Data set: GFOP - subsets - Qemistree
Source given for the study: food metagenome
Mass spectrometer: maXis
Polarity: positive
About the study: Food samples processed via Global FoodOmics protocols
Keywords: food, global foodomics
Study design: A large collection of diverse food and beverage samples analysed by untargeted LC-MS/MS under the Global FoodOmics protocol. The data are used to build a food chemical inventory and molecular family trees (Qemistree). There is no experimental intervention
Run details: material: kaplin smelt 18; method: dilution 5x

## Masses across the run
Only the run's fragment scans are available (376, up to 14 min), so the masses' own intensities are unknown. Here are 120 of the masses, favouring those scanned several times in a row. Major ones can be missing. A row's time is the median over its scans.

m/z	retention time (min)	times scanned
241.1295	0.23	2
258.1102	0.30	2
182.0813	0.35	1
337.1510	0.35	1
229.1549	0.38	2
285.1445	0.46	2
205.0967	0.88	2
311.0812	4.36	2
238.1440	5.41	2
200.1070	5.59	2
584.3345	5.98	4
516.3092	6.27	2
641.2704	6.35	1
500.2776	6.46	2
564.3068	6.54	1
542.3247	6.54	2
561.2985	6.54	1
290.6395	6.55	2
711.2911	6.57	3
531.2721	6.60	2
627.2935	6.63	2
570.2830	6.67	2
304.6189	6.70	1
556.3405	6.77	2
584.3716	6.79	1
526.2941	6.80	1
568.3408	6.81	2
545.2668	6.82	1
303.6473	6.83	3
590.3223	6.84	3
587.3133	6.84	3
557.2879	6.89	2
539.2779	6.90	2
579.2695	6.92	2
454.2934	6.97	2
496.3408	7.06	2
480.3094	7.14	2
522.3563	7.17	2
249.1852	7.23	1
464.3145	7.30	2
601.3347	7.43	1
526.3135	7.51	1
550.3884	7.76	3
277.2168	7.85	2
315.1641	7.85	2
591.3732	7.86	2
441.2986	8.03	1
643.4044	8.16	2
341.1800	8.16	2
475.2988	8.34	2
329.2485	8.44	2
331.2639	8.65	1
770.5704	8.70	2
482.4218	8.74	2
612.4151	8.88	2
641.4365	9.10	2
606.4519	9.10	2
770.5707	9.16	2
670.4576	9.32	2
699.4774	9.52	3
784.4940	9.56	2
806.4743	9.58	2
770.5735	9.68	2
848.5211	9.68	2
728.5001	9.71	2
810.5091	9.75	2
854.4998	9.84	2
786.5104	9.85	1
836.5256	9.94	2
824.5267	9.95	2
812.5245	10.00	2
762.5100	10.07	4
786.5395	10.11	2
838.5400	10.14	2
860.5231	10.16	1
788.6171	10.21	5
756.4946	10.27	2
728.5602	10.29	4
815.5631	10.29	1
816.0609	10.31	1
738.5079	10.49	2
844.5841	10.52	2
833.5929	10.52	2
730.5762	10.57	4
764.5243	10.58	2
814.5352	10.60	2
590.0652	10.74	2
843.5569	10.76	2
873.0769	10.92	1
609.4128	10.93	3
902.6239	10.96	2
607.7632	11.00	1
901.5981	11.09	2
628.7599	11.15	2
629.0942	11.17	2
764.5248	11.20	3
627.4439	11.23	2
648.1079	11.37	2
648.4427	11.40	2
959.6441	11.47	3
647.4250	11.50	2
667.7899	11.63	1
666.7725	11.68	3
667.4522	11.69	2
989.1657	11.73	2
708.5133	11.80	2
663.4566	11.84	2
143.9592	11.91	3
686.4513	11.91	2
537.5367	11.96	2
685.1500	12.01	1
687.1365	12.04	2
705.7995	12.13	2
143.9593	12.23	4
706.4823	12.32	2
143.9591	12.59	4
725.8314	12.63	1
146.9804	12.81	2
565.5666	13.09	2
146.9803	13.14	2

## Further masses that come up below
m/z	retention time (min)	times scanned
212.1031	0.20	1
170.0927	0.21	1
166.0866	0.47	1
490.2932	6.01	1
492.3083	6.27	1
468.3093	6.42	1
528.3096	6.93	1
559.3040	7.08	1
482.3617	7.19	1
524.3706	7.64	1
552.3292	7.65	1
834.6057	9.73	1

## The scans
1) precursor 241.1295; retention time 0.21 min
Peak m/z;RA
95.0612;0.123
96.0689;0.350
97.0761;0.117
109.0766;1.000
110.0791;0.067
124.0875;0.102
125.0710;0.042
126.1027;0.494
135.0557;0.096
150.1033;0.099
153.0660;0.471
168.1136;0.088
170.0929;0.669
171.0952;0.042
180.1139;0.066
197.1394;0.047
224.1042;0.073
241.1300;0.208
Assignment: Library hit: Anserine; C10H16N4O3; [M+H]+; Cn1cncc1CC(NC(=O)CCN)C(=O)O.
Assigned peaks: 241.1300 C10H17N4O3+ precursor; 224.1042 C10H14N3O3+ loss of NH3; 197.1394 C9H17N4O+ loss of CO2; 180.1139 C9H14N3O+ loss of CH3NO2; 170.0929 C7H12N3O2+ loss of C3H5NO; 168.1136 C8H14N3O+ loss of C2H3NO2; 153.0660 C7H9N2O2+ loss of C3H8N2O; 150.1033 C8H12N3+ loss of C2H5NO3; 135.0557 C7H7N2O+ loss of C3H10N2O2; 126.1027 C6H12N3+ loss of C4H5NO3; 124.0875 C6H10N3+ loss of C4H7NO3; 109.0766 C6H9N2+ loss of C4H8N2O3; 97.0761 C5H9N2+ loss of C5H8N2O3; 95.0612 C5H7N2+ loss of C5H10N2O3

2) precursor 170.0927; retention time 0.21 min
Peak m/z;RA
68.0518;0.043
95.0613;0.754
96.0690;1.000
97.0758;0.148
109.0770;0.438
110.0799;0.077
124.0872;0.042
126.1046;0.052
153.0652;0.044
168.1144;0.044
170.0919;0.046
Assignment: [M+H]+ of 3-methylhistidine (C7H11N3O2); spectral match. Cn1cncc1CC(N)C(=O)O. Belongs to Carboxylic acids and derivatives.
Assigned peaks: 170.0919 C7H12N3O2+ precursor; 109.0770 C6H9N2+ loss of CH3NO2; 97.0758 C5H9N2+ loss of C2H3NO2; 95.0613 C5H7N2+ loss of C2H5NO2

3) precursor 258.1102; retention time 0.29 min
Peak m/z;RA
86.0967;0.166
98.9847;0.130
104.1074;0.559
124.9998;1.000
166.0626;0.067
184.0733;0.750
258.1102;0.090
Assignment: [M+H]+ of Glycero-3-phosphocholine (C8H20NO6P); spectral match. C[N+](C)(C)CCOP(=O)([O-])OCC(O)CO.
Assigned peaks: 258.1102 C8H21NO6P+ precursor; 166.0626 C5H13NO3P+ loss of C3H8O3; 124.9998 C2H6O4P+ loss of C6H15NO2; 104.1074 C5H14NO+ choline; 98.9847 H4O4P+ loss of C8H17NO2; 86.0967 C5H12N+ loss of C3H9O6P

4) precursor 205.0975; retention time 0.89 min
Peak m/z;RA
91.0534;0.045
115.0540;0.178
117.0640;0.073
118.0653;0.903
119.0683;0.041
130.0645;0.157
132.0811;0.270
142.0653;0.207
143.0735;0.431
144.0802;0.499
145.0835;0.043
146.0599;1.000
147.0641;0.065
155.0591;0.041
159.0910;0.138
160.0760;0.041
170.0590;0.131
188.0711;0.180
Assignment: Neutral formula C11H12N2O2 ([M+H]+); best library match Tryptophan, SMILES NC(Cc1c[nH]c2ccccc12)C(=O)O. Compound class: Organoheterocyclic compounds / Indoles and derivatives.
Assigned peaks: 188.0711 C11H10NO2+ loss of NH3; 146.0599 C9H8NO+ loss of C2H5NO; 144.0802 C10H10N+ loss of CH3NO2; 143.0735 C10H9N+•; 142.0653 C10H8N+ loss of CH5NO2; 132.0811 C9H10N+ loss of C2H3NO2; 130.0645 C9H8N+ indolylmethyl (quinolinium); 118.0653 C8H8N+ loss of C3H5NO2; 115.0540 C9H7+ loss of C2H6N2O2

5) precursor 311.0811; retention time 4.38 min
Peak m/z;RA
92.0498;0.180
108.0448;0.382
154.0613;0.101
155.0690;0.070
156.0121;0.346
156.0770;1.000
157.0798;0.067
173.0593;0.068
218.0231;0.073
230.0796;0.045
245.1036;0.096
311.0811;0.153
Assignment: Likely Sulfadimethoxine, COc1cc(NS(=O)(=O)c2ccc(N)cc2)nc(OC)n1 (C12H14N4O4S, [M+H]+). Likely class: Benzene and substituted derivatives.
Assigned peaks: 311.0811 C12H15N4O4S+ precursor; 245.1036 C12H13N4O2+ loss of H2O2S; 218.0231 C6H8N3O4S+ loss of C6H7N; 156.0770 C6H10N3O2+ loss of C6H5NO2S; 156.0121 C6H6NO2S+ loss of C6H9N3O2; 154.0613 C6H8N3O2+ loss of C6H7NO2S; 108.0448 C6H6NO+; 92.0498 C6H6N+
Candidates for C12H14N4O4S [M+H]+, with the chance of each: Sulfadimethoxine, COc1cc(NS(=O)(=O)c2ccc(N)cc2)nc(OC)n1: 0.79; sulphamoprine, COc1cc(OC)nc(NS(=O)(=O)c2ccc(N)cc2)n1: 0.09; Sulfadoxine, COc1ncnc(NS(=O)(=O)c2ccc(N)cc2)c1OC: 0.05; none of these: 0.07

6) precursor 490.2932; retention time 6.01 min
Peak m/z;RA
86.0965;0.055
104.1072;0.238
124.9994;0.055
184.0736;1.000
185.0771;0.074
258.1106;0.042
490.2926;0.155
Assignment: [M+H]+ of LPC 16:3, C24H44NO7P (rule-based lipid annotation).
Assigned peaks: 490.2926 C24H45NO7P+ precursor; 258.1106 C8H21NO6P+; 124.9994 C2H6O4P+; 104.1072 C5H14NO+; 86.0965 C5H12N+

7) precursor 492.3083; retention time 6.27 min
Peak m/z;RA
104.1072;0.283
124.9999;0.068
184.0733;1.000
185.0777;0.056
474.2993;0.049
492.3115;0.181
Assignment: Fragments are those of a lysophosphatidylcholine. Mass fits LPC 16:2, C24H46NO7P, as [M+H]+. Double-bond position and branching are not determined.
Assigned peaks: 492.3115 C24H47NO7P+ precursor; 474.2993 C24H45NO6P+ loss of H2O; 124.9999 C2H6O4P+; 104.1072 C5H14NO+

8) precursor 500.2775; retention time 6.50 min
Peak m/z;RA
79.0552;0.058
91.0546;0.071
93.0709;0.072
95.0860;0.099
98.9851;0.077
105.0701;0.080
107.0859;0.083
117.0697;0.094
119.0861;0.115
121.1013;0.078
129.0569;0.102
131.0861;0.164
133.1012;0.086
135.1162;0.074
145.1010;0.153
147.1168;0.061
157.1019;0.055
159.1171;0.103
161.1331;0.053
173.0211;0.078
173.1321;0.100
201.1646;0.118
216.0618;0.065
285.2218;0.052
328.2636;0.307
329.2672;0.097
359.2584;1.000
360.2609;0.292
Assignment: Level 3: LPE 20:5 | C25H42NO7P | [M+H]+.
Assigned peaks: 359.2584 C23H35O3+ loss of C2H8NO4P; 328.2636 C22H34NO+ loss of C3H9O6P; 285.2218 C20H29O+; 201.1646 C15H21+; 173.1321 C13H17+; 173.0211 C3H10O6P+; 161.1331 C12H17+; 159.1171 C12H15+; 157.1019 C12H13+; 147.1168 C11H15+; 145.1010 C11H13+; 133.1012 C10H13+; 131.0861 C10H11+; 129.0569 C9H7N+•; 121.1013 C9H13+; 119.0861 C9H11+; 117.0697 C9H9+; 107.0859 C8H11+; 105.0701 C8H9+; 98.9851 H4O4P+; 95.0860 C7H11+; 93.0709 C7H9+; 91.0546 C7H7+; 79.0552 C6H7+

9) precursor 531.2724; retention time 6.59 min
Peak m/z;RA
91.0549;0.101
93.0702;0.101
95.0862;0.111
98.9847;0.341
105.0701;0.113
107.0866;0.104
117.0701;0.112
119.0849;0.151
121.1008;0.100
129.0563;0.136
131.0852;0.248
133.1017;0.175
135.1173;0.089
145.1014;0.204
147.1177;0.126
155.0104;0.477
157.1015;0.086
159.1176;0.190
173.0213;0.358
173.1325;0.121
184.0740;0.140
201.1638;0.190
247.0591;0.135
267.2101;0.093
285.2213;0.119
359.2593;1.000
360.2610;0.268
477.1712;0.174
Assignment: A weak lead: LPG 20:5, C26H43O9P, [M+H]+.
Assigned peaks: 359.2593 C23H35O3+ loss of C3H9O6P; 285.2213 C20H29O+; 267.2101 C13H32O3P+; 247.0591 C6H16O8P+; 201.1638 C15H21+; 173.1325 C13H17+; 173.0213 C3H10O6P+; 159.1176 C12H15+; 157.1015 C12H13+; 155.0104 C3H8O5P+; 147.1177 C11H15+; 145.1014 C11H13+; 135.1173 C10H15+; 133.1017 C10H13+; 131.0852 C10H11+; 121.1008 C9H13+; 117.0701 C9H9+; 107.0866 C8H11+; 105.0701 C8H9+; 98.9847 H4O4P+; 95.0862 C7H11+; 93.0702 C7H9+; 91.0549 C7H7+

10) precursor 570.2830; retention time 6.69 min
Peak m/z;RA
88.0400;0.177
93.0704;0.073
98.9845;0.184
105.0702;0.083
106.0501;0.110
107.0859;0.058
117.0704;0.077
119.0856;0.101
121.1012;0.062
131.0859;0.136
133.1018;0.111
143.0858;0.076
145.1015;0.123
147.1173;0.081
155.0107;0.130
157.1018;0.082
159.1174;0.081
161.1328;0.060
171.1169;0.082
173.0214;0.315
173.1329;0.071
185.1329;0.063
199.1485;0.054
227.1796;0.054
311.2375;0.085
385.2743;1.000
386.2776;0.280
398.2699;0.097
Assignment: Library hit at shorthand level: LPS 22:6 | C28H44NO9P | [M+H]+. Double-bond position and branching are not determined.
Assigned peaks: 398.2699 C25H36NO3+ loss of C3H9O6P; 385.2743 C25H37O3+ loss of C3H8NO6P; 311.2375 C22H31O+; 227.1796 C17H23+; 199.1485 C15H19+; 185.1329 C14H17+; 173.1329 C13H17+; 173.0214 C3H10O6P+; 171.1169 C13H15+; 161.1328 C12H17+; 159.1174 C12H15+; 157.1018 C12H13+; 155.0107 C3H8O5P+; 147.1173 C11H15+; 145.1015 C11H13+; 143.0858 C11H11+; 133.1018 C10H13+; 131.0859 C10H11+; 121.1012 C9H13+; 119.0856 C9H11+; 117.0704 C9H9+; 107.0859 C8H11+; 106.0501 C3H8NO3+; 105.0702 C8H9+; 98.9845 H4O4P+; 93.0704 C7H9+

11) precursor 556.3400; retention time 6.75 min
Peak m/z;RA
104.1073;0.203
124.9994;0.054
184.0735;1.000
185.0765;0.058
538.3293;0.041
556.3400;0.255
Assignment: Fragments are those of a lysophosphatidylcholine. Mass fits LPC 21:5, C29H50NO7P, as [M+H]+.
Assigned peaks: 556.3400 C29H51NO7P+ precursor; 538.3293 C29H49NO6P+ loss of H2O; 124.9994 C2H6O4P+; 104.1073 C5H14NO+

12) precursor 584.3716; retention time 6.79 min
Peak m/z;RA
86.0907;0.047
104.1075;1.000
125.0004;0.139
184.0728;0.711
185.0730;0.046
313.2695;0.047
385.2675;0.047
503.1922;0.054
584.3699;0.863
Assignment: Level 3: LPC 23:5 | C31H54NO7P | [M+H]+.
Assigned peaks: 584.3699 C31H55NO7P+ precursor; 125.0004 C2H6O4P+; 104.1075 C5H14NO+

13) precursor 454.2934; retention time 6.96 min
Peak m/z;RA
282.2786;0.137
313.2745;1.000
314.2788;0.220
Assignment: LPE 16:0, C21H44NO7P, [M+H]+; lysophosphatidylethanolamine by its class-specific fragments.
Assigned peaks: 313.2745 C19H37O3+ loss of C2H8NO4P

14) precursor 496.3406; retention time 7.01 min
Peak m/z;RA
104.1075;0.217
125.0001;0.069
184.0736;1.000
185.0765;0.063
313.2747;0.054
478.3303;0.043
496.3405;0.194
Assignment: Lipid: LPC 16:0 (C24H50NO7P, [M+H]+). Branching and the place of the chain on the backbone are not determined.
Assigned peaks: 496.3405 C24H51NO7P+ precursor; 478.3303 C24H49NO6P+ loss of H2O; 313.2747 C19H37O3+ loss of C5H14NO4P; 125.0001 C2H6O4P+; 104.1075 C5H14NO+

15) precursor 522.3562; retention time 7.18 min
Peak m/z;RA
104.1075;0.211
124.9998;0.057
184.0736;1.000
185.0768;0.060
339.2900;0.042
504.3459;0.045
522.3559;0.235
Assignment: Level 3: LPC 18:1 | C26H52NO7P | [M+H]+.
Assigned peaks: 522.3559 C26H53NO7P+ precursor; 504.3459 C26H51NO6P+ loss of H2O; 339.2900 C21H39O3+ loss of C5H14NO4P; 124.9998 C2H6O4P+; 104.1075 C5H14NO+

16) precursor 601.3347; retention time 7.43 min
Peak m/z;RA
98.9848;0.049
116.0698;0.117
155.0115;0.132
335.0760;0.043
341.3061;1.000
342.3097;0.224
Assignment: Probably LPI 18:0, C27H53O12P, as [M+H]+. This scan alone may not settle the call.
Assigned peaks: 341.3061 C21H41O3+; 335.0760 C9H20O11P+; 155.0115 C3H8O5P+; 98.9848 H4O4P+

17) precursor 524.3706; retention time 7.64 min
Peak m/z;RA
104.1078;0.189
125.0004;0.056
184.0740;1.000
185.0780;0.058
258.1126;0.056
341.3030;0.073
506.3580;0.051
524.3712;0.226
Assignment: LPC 18:0, C26H54NO7P, [M+H]+; lysophosphatidylcholine by its class-specific fragments.
Assigned peaks: 524.3712 C26H55NO7P+ precursor; 125.0004 C2H6O4P+; 104.1078 C5H14NO+

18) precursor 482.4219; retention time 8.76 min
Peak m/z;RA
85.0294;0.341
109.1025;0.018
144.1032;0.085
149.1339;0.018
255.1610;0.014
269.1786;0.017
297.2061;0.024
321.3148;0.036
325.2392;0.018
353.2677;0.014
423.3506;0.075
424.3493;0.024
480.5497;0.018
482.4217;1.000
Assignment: Lipid: CAR 22:1 (C29H55NO4, [M+H]+).
Assigned peaks: 482.4217 C29H56NO4+ precursor; 325.2392 C19H33O4+ loss of C10H23N; 321.3148 C22H41O+ loss of C7H15NO3; 297.2061 C17H29O4+ loss of C12H27N; 149.1339 C11H17+; 144.1032 C7H14NO2+; 109.1025 C8H13+; 85.0294 C4H5O2+

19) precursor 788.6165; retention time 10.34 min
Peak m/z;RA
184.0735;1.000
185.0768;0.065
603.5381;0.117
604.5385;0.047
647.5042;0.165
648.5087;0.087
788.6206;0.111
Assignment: Level 3: PC 36:1 | C44H86NO8P | [M+H]+. Only the total of carbons and double bonds is known.
Assigned peaks: 788.6206 C44H87NO8P+ precursor; 647.5042 C36H72O7P+ loss of C8H15NO; 603.5381 C39H71O4+

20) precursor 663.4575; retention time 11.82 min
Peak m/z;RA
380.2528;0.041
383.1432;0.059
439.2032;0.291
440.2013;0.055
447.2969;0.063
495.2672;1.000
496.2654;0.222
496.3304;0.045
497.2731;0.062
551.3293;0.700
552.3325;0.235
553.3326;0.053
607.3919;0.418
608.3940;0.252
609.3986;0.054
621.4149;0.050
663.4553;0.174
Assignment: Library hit: Tris(2,4-di-tert-butylphenyl)phosphate; C42H63O4P; [M+H]+; CC(C)(C)c1ccc(OP(=O)(Oc2ccc(C(C)(C)C)cc2C(C)(C)C)Oc2ccc(C(C)(C)C)cc2C(C)(C)C)c(C(C)(C)C)c1.
Assigned peaks: 663.4553 C42H64O4P+ precursor; 607.3919 C38H56O4P+ loss of C4H8; 551.3293 C34H48O4P+ loss of C8H16; 495.2672 C30H40O4P+ loss of C12H24; 439.2032 C26H32O4P+; 383.1432 C22H24O4P+

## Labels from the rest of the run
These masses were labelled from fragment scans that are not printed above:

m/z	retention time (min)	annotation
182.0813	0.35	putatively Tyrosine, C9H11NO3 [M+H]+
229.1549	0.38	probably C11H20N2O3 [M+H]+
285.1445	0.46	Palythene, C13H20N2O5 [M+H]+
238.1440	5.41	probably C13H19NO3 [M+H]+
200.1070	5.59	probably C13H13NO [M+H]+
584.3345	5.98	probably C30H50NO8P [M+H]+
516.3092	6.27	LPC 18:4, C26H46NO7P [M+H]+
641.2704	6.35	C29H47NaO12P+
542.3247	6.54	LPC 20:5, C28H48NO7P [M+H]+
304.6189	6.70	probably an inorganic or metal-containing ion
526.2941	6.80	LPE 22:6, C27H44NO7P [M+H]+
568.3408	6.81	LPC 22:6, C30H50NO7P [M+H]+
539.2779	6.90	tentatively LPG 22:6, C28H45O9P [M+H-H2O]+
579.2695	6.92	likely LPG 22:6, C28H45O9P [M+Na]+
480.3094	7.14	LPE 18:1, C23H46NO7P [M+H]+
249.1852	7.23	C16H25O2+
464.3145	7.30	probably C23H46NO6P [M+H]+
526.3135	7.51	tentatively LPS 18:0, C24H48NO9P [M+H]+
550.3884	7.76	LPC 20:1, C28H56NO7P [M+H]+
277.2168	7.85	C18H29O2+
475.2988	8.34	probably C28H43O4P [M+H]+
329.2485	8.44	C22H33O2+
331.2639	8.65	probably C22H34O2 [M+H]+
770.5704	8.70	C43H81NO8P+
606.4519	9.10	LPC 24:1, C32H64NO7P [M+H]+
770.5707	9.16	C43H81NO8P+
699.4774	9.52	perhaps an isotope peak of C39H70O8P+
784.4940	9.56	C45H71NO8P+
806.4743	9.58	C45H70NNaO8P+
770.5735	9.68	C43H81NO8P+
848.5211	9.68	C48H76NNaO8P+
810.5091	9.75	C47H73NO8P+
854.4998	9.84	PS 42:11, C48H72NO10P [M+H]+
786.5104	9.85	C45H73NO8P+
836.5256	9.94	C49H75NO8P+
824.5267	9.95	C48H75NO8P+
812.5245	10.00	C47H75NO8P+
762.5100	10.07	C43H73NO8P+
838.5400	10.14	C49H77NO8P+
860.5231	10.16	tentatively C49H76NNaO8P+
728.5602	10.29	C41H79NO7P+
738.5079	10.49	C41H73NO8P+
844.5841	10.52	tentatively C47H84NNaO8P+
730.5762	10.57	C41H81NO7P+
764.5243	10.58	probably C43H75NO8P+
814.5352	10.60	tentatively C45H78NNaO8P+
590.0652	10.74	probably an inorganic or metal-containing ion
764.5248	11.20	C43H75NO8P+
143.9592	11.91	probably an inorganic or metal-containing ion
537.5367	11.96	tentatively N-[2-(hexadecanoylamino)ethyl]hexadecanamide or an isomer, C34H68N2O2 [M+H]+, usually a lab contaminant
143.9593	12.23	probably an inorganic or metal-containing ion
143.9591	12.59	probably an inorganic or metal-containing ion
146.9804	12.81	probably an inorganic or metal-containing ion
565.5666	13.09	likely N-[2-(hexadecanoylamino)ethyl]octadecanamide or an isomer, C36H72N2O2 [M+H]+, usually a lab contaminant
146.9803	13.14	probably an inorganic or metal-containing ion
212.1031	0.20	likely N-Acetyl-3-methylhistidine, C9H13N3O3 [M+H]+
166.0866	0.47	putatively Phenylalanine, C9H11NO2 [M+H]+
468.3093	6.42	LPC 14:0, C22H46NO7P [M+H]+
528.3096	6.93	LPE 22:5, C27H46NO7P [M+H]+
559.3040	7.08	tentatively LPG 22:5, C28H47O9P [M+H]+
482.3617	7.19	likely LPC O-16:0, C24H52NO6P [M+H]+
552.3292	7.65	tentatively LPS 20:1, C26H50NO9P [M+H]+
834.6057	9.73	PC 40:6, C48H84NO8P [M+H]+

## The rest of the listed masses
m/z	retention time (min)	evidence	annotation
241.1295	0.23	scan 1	putatively Anserine, C10H16N4O3 [M+H]+
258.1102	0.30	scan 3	putatively Glycero-3-phosphocholine, C8H20NO6P [M+H]+
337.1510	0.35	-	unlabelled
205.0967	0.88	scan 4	putatively Tryptophan, C11H12N2O2 [M+H]+
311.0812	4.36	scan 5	likely Sulfadimethoxine, C12H14N4O4S [M+H]+, often an added standard
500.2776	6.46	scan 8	LPE 20:5, C25H42NO7P [M+H]+
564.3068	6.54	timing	probably [M+Na]+ of the molecule that gives 542.3247 (LPC 20:5)
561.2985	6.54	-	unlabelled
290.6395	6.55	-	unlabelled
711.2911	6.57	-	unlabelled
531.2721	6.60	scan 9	tentatively LPG 20:5, C26H43O9P [M+H]+
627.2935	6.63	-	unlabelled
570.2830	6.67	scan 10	putatively LPS 22:6, C28H44NO9P [M+H]+
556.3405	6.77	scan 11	LPC 21:5, C29H50NO7P [M+H]+
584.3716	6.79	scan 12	LPC 23:5, C31H54NO7P [M+H]+
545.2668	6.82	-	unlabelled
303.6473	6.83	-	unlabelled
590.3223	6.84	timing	probably [M+Na]+ of the molecule that gives 568.3408 (LPC 22:6)
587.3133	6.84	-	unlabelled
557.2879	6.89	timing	probably [M+H]+ of the molecule that gives 579.2695 (likely LPG 22:6)
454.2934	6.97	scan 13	LPE 16:0, C21H44NO7P [M+H]+
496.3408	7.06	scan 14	LPC 16:0, C24H50NO7P [M+H]+
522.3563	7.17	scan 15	LPC 18:1, C26H52NO7P [M+H]+
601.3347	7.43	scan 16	likely LPI 18:0, C27H53O12P [M+H]+
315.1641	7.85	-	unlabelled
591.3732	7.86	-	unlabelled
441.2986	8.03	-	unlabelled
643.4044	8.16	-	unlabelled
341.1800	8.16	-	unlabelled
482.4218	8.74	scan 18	CAR 22:1, C29H55NO4 [M+H]+
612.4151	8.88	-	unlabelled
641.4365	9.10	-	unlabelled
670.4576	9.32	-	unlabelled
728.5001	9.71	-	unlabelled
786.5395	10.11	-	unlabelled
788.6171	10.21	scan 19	PC 36:1, C44H86NO8P [M+H]+
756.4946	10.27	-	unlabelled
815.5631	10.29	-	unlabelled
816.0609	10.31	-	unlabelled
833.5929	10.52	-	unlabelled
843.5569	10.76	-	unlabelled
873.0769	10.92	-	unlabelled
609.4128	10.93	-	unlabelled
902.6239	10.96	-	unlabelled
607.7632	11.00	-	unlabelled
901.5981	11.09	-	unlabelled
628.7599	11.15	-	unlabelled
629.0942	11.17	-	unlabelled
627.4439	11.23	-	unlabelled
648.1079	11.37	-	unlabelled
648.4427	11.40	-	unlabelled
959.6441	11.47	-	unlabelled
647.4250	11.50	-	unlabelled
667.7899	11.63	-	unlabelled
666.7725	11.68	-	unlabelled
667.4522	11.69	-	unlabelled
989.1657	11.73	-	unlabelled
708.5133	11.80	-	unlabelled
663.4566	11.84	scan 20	putatively Tris(2,4-di-tert-butylphenyl)phosphate, C42H63O4P [M+H]+, usually a lab contaminant
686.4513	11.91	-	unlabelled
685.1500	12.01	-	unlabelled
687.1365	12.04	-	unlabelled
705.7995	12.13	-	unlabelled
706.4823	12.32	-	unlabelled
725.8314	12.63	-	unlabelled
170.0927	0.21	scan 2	putatively 3-methylhistidine, C7H11N3O2 [M+H]+
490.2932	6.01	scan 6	LPC 16:3, C24H44NO7P [M+H]+
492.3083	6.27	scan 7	LPC 16:2, C24H46NO7P [M+H]+
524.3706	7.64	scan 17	LPC 18:0, C26H54NO7P [M+H]+

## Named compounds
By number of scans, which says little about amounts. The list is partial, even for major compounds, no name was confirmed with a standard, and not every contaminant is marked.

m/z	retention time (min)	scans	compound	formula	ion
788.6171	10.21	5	PC 36:1	C44H86NO8P	[M+H]+
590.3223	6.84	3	LPC 22:6	C30H50NO7P	probably [M+Na]+
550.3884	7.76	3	LPC 20:1	C28H56NO7P	[M+H]+
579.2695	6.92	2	likely LPG 22:6	C28H45O9P	[M+Na]+
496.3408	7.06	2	LPC 16:0	C24H50NO7P	[M+H]+
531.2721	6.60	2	tentatively LPG 20:5	C26H43O9P	[M+H]+
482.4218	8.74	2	CAR 22:1	C29H55NO4	[M+H]+
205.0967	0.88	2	putatively Tryptophan	C11H12N2O2	[M+H]+
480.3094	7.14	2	LPE 18:1	C23H46NO7P	[M+H]+
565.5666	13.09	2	likely N-[2-(hexadecanoylamino)ethyl]octadecanamide or an isomer, usually a lab contaminant	C36H72N2O2	[M+H]+
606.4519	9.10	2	LPC 24:1	C32H64NO7P	[M+H]+
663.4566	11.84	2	putatively Tris(2,4-di-tert-butylphenyl)phosphate, usually a lab contaminant	C42H63O4P	[M+H]+
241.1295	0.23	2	putatively Anserine	C10H16N4O3	[M+H]+
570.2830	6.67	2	putatively LPS 22:6	C28H44NO9P	[M+H]+
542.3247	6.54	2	LPC 20:5	C28H48NO7P	[M+H]+
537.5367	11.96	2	tentatively N-[2-(hexadecanoylamino)ethyl]hexadecanamide or an isomer, usually a lab contaminant	C34H68N2O2	[M+H]+
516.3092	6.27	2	LPC 18:4	C26H46NO7P	[M+H]+
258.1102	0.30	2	putatively Glycero-3-phosphocholine	C8H20NO6P	[M+H]+
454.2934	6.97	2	LPE 16:0	C21H44NO7P	[M+H]+
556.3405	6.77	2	LPC 21:5	C29H50NO7P	[M+H]+
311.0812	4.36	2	likely Sulfadimethoxine, often an added standard	C12H14N4O4S	[M+H]+
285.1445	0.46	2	Palythene	C13H20N2O5	[M+H]+
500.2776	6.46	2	LPE 20:5	C25H42NO7P	[M+H]+
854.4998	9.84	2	PS 42:11	C48H72NO10P	[M+H]+
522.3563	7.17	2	LPC 18:1	C26H52NO7P	[M+H]+
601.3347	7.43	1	likely LPI 18:0	C27H53O12P	[M+H]+
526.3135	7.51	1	tentatively LPS 18:0	C24H48NO9P	[M+H]+
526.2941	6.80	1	LPE 22:6	C27H44NO7P	[M+H]+
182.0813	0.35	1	putatively Tyrosine	C9H11NO3	[M+H]+
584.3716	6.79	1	LPC 23:5	C31H54NO7P	[M+H]+
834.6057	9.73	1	PC 40:6	C48H84NO8P	[M+H]+
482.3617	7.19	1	likely LPC O-16:0	C24H52NO6P	[M+H]+
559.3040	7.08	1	tentatively LPG 22:5	C28H47O9P	[M+H]+
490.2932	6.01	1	LPC 16:3	C24H44NO7P	[M+H]+
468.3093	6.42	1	LPC 14:0	C22H46NO7P	[M+H]+
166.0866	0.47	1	putatively Phenylalanine	C9H11NO2	[M+H]+
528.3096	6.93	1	LPE 22:5	C27H46NO7P	[M+H]+
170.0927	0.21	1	putatively 3-methylhistidine	C7H11N3O2	[M+H]+
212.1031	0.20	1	likely N-Acetyl-3-methylhistidine	C9H13N3O3	[M+H]+
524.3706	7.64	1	LPC 18:0	C26H54NO7P	[M+H]+
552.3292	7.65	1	tentatively LPS 20:1	C26H50NO9P	[M+H]+
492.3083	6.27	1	LPC 16:2	C24H46NO7P	[M+H]+